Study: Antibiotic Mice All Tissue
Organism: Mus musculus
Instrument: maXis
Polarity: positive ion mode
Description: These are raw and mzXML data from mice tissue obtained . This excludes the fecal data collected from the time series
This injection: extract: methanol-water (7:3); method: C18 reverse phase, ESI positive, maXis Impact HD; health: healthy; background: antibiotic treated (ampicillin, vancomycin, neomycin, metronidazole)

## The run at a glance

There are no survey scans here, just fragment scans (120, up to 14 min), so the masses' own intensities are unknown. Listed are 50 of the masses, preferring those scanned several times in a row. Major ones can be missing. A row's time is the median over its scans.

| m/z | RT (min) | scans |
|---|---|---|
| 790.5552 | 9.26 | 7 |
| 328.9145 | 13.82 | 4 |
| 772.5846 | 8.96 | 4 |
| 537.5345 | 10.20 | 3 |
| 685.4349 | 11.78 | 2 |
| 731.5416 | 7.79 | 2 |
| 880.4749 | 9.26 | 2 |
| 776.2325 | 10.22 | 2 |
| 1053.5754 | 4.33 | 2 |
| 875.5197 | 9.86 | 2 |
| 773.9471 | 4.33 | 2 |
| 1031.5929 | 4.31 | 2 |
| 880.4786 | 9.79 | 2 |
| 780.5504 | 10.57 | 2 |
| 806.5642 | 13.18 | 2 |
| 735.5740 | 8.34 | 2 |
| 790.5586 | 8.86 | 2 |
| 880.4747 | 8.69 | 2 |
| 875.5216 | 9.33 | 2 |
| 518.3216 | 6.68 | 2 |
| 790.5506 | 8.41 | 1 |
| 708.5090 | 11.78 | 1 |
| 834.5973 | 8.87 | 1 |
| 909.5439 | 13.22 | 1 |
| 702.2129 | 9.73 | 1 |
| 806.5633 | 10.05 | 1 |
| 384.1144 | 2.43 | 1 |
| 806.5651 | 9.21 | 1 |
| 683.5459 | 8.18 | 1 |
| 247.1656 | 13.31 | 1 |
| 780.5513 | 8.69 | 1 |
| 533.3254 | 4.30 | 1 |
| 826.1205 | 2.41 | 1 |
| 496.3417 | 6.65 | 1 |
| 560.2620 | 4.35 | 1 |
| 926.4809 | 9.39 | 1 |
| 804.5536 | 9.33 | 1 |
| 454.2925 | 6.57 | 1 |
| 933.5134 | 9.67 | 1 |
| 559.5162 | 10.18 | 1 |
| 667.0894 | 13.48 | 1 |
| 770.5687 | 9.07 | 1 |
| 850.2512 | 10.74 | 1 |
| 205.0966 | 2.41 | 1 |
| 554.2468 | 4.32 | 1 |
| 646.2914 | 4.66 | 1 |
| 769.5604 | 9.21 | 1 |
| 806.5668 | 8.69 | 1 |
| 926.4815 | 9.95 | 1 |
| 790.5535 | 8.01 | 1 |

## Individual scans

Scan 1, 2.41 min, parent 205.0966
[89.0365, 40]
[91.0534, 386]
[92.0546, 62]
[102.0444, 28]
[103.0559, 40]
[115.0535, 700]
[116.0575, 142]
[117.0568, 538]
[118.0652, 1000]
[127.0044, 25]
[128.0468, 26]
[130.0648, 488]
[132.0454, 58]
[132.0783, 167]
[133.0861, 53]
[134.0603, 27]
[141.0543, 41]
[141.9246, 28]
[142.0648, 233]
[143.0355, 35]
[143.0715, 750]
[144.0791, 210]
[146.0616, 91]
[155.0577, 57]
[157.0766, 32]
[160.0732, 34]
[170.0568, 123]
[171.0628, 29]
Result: Neutral formula C11H12N2O2 ([M+H]+); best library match Tryptophan, SMILES c12ccccc1c(CC(N)C(=O)O)c[nH]2. Class: Organoheterocyclic compounds > Indoles and derivatives.
Peak assignments: m/z 143.0715 C10H9N+•; m/z 142.0648 C10H8N+; m/z 134.0603 C8H8NO+; m/z 130.0648 C9H8N+ indolylmethyl (quinolinium); m/z 118.0652 C8H8N+ (piece *c1c[nH]c2ccccc12); m/z 117.0568 C8H7N+•; m/z 115.0535 C9H7+; m/z 91.0534 C7H7+

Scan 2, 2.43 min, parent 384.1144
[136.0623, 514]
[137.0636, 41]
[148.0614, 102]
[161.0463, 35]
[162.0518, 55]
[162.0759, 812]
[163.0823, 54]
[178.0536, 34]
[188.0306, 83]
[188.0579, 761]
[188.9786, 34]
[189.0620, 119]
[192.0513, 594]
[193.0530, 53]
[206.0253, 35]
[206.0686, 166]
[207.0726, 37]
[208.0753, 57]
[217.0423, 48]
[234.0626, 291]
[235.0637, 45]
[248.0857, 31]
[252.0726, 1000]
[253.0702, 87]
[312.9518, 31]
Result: [M+H]+, C14H17N5O8, c1(NC(CC(=O)O)C(=O)O)ncnc2c1ncn2C1OC(CO)C(O)C1O, S-N6-succinyladenosine [level 2]. Belongs to Purine nucleosides.
Peak assignments: m/z 252.0726 C9H10N5O4+ (piece *n1cnc2c(NC(CC(=O)O)C(=O)O)ncnc21); m/z 234.0626 C9H8N5O3+; m/z 206.0686 C10H10N2O3+•; m/z 188.0579 C10H8N2O2+•; m/z 148.0614 C6H6N5+; m/z 136.0623 C5H6N5+ protonated adenine

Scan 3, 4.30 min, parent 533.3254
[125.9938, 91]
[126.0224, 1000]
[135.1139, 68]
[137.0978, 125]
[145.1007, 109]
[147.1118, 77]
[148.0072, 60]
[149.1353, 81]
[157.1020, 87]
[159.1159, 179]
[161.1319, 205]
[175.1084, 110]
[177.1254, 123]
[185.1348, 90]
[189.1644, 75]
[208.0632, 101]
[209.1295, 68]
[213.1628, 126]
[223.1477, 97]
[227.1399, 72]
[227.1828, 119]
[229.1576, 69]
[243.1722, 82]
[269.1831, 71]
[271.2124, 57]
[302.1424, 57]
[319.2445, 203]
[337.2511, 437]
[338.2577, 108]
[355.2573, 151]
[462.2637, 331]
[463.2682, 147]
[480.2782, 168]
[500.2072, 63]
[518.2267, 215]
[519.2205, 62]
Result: C26H49N2O7S+; most likely C26H45NO7S as [M+NH4]+. No structure assigned. (p = 0.94). Likely class: Steroids and steroid derivatives.
Peak assignments: m/z 480.2782 C26H42NO5S+; m/z 355.2573 C19H35N2O4+; m/z 319.2445 C21H35S+; m/z 302.1424 C14H24NO4S+; m/z 243.1722 C17H23O+; m/z 229.1576 C16H21O+; m/z 227.1828 C14H27S+; m/z 227.1399 C11H19N2O3+; m/z 213.1628 C16H21+; m/z 209.1295 C11H17N2O2+; m/z 208.0632 C7H14NO4S+; m/z 189.1644 C14H21+; m/z 185.1348 C11H21S+; m/z 175.1084 C7H15N2O3+; m/z 161.1319 C12H17+; m/z 159.1159 C12H15+; m/z 157.1020 C12H13+; m/z 148.0072 C4H6NO3S+; m/z 147.1118 C6H15N2O2+; m/z 145.1007 C11H13+; m/z 126.0224 C2H8NO3S+

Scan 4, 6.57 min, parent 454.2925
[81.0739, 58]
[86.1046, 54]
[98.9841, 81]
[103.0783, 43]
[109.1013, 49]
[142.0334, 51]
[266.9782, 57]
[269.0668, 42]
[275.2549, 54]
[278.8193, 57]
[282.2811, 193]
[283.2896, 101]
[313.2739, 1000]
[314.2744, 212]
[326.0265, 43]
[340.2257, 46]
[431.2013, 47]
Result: Lipid: LPE 16:0 (C21H44NO7P, [M+H]+).
Peak assignments: m/z 340.2257 C15H35NO5P+; m/z 313.2739 C19H37O3+; m/z 109.1013 C8H13+; m/z 98.9841 H4O4P+

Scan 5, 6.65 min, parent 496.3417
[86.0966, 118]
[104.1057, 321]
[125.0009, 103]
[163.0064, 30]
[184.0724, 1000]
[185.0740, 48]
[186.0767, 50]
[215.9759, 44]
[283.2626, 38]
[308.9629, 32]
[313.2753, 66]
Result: [M+H]+ of LPC 16:0, C24H50NO7P (rule-based lipid annotation).
Peak assignments: m/z 104.1057 C5H14NO+; m/z 86.0966 C5H12N+

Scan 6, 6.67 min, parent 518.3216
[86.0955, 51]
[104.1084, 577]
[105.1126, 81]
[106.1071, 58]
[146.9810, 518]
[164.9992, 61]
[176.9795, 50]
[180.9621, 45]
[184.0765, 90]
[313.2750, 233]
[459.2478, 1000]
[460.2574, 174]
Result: Comes out with scan 5, and the two masses fit one molecule, C24H50NO7P, as [M+H]+ there and [M+Na]+ here. LPC 16:0, C24H50NO7P, [M+Na]+ (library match). Belongs to lysophosphatidylcholine.
Peak assignments: m/z 459.2478 C21H41NaO7P+; m/z 146.9810 C2H5NaO4P+; m/z 86.0955 C5H12N+

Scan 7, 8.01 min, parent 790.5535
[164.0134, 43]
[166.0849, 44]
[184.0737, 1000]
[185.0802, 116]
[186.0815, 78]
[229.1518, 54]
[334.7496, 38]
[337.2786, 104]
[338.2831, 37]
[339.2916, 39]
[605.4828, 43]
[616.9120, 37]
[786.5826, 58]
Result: C42H81NO10P+; most likely C42H80NO10P as [M+H]+. No structure assigned. (p = 0.90). Likely class: Glycerophospholipids.
Peak assignments: m/z 185.0802 C9H13O4+; m/z 166.0849 C9H12NO2+

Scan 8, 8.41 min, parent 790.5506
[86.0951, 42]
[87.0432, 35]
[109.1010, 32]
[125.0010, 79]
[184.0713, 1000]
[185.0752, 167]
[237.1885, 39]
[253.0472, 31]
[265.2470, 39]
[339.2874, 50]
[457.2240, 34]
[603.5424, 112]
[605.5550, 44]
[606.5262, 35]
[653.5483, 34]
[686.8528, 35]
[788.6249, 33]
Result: C42H81NO10P+; most likely C42H80NO10P as [M+H]+. No structure assigned. (p = 0.90). Likely class: Glycerophospholipids.
Peak assignments: m/z 339.2874 C21H39O3+; m/z 86.0951 C5H12N+

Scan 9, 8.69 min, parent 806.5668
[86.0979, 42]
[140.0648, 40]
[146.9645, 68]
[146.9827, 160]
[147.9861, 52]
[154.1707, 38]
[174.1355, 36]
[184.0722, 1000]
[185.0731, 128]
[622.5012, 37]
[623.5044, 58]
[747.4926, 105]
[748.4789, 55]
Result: C46H81NO8P+; most likely C46H80NO8P as [M+H]+. No structure assigned. (p = 0.91). Likely class: Glycerophospholipids.
Peak assignments: m/z 747.4926 C43H72O8P+; m/z 146.9827 C4H4O4P+

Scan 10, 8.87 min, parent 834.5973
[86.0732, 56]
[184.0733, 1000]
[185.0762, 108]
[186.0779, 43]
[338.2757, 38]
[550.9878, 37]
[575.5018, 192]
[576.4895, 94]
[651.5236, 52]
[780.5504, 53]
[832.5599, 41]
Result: phosphatidylcholine; PC 40:6; C48H84NO8P; [M+H]+.
Peak assignments: m/z 780.5504 C44H79NO8P+; m/z 575.5018 C37H67O4+

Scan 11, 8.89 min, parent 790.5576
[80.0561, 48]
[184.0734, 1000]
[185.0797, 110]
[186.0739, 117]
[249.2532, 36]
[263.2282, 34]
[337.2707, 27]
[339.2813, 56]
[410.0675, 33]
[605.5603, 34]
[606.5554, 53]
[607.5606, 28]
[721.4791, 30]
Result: C42H81NO10P+; most likely C42H80NO10P as [M+H]+. No structure assigned. (p = 0.90).
Peak assignments: m/z 606.5554 C35H77NO4P+

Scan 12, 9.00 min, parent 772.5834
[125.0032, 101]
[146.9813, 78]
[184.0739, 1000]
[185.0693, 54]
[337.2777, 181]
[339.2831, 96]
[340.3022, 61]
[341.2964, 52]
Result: C43H83NO8P+; most likely C43H82NO8P as [M+H]+. No structure assigned. (p = 0.96). Likely class: Glycerophospholipids.
Peak assignments: m/z 337.2777 C24H35N+•

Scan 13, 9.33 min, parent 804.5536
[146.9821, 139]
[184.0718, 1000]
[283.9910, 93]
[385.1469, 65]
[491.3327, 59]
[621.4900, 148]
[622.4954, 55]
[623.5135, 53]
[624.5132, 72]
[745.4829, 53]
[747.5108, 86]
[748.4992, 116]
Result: [M+H]+ of PC 38:7, C46H78NO8P. (p = 0.90).
Peak assignments: m/z 745.4829 C43H70O8P+

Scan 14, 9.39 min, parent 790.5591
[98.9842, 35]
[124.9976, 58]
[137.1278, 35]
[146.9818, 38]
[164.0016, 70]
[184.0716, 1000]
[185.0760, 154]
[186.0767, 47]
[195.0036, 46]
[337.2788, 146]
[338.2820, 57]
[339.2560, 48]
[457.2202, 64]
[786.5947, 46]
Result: C42H81NO10P+; most likely C42H80NO10P as [M+H]+. No structure assigned. (p = 0.90). Likely class: Glycerophospholipids.
Peak assignments: m/z 457.2202 C19H38O10P+; m/z 195.0036 C5H8O6P+

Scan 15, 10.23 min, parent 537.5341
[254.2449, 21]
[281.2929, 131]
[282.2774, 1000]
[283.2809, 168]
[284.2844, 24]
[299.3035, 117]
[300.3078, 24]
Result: Tentatively N-[2-(hexadecanoylamino)ethyl]hexadecanamide, CCCCCCCCCCCCCCCC(=O)NCCNC(=O)CCCCCCCCCCCCCCC or a related isomer (C34H68N2O2, [M+H]+). (p = 0.68). Likely class: Fatty Acyls.
Peak assignments: m/z 299.3035 C18H39N2O+; m/z 282.2774 C18H36NO+; m/z 281.2929 C18H37N2+

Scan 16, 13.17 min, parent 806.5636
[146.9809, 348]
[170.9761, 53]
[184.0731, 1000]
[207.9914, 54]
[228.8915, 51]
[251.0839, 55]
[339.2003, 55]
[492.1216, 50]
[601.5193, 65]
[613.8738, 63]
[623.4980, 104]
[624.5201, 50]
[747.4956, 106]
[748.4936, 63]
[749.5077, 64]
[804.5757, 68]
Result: C46H81NO8P+; most likely C46H80NO8P as [M+H]+. No structure assigned. (p = 0.91). Likely class: Glycerophospholipids.
Peak assignments: m/z 749.5077 C43H74O8P+; m/z 748.4936 C42H71NO8P+; m/z 747.4956 C43H72O8P+; m/z 601.5193 C39H69O4+

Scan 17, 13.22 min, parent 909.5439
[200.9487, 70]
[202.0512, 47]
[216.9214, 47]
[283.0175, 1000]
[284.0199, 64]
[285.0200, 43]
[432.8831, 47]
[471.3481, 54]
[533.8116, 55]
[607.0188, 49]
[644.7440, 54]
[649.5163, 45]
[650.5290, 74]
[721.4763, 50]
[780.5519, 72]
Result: Tentatively the lipid PI 38:4 (C47H83O13P, [M+Na]+). (p = 0.51).
Peak assignments: m/z 471.3481 C30H47O4+; m/z 283.0175 C6H13NaO9P+

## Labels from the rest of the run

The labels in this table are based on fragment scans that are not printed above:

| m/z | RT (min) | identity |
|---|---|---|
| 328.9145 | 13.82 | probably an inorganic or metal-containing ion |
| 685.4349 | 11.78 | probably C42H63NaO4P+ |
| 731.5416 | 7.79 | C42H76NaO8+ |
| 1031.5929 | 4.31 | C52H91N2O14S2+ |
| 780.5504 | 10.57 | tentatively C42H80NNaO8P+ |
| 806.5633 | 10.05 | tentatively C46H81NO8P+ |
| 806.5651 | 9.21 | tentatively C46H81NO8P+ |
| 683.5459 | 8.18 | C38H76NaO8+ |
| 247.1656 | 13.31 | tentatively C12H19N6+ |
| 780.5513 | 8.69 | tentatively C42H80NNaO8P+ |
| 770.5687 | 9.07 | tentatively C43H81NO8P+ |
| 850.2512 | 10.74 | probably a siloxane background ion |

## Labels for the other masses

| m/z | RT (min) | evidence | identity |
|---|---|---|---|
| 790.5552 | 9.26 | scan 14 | probably C42H80NO10P [M+H]+ |
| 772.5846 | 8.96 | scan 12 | probably C43H82NO8P [M+H]+ |
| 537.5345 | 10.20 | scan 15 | tentatively N-[2-(hexadecanoylamino)ethyl]hexadecanamide or an isomer, C34H68N2O2 [M+H]+, usually a lab contaminant |
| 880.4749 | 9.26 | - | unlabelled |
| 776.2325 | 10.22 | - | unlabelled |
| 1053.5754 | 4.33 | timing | probably [2M+Na]+ of the molecule that gives 533.3254 (C26H45NO7S) |
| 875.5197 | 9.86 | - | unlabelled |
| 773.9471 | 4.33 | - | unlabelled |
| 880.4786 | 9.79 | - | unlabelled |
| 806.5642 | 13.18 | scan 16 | probably C46H80NO8P [M+H]+ |
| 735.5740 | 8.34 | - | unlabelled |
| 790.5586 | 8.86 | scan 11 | probably C42H80NO10P [M+H]+ |
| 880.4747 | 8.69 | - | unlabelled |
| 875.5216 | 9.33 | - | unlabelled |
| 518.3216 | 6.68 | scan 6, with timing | probably [M+Na]+ of the molecule that gives 496.3417 (LPC 16:0) |
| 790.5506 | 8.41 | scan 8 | probably C42H80NO10P [M+H]+ |
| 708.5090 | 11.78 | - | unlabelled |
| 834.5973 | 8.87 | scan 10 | PC 40:6, C48H84NO8P [M+H]+ |
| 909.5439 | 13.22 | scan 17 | tentatively PI 38:4, C47H83O13P [M+Na]+ |
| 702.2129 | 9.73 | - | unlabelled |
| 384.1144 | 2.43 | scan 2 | putatively S-N6-succinyladenosine, C14H17N5O8 [M+H]+ |
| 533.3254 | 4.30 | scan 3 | probably C26H45NO7S [M+NH4]+ |
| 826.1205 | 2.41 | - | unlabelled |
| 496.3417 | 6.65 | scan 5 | LPC 16:0, C24H50NO7P [M+H]+ |
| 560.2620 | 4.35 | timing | probably [M+2Na-H]+ of the molecule that gives 533.3254 (C26H45NO7S) |
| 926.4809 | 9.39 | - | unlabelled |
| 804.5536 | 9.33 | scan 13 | PC 38:7, C46H78NO8P [M+H]+ |
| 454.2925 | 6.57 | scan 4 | LPE 16:0, C21H44NO7P [M+H]+ |
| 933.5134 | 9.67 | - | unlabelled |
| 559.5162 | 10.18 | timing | probably [M+Na]+ of the molecule that gives 537.5345 (tentatively N-[2-(hexadecanoylamino)ethyl]hexadecanamide or an isomer), usually a lab contaminant |
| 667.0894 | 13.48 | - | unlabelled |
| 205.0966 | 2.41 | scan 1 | putatively Tryptophan, C11H12N2O2 [M+H]+ |
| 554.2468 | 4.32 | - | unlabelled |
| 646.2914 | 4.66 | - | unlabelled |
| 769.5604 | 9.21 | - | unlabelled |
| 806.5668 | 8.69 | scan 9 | probably C46H80NO8P [M+H]+ |
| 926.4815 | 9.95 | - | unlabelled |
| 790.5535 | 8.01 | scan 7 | probably C42H80NO10P [M+H]+ |

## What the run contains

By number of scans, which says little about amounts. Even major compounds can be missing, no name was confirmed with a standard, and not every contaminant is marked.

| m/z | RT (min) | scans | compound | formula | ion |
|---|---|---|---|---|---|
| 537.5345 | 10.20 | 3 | tentatively N-[2-(hexadecanoylamino)ethyl]hexadecanamide or an isomer, usually a lab contaminant | C34H68N2O2 | [M+H]+ |
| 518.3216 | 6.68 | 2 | LPC 16:0 | C24H50NO7P | probably [M+Na]+ |
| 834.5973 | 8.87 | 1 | PC 40:6 | C48H84NO8P | [M+H]+ |
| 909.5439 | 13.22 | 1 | tentatively PI 38:4 | C47H83O13P | [M+Na]+ |
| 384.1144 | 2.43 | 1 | putatively S-N6-succinyladenosine | C14H17N5O8 | [M+H]+ |
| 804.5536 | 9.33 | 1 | PC 38:7 | C46H78NO8P | [M+H]+ |
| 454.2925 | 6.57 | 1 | LPE 16:0 | C21H44NO7P | [M+H]+ |
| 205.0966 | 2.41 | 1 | putatively Tryptophan | C11H12N2O2 | [M+H]+ |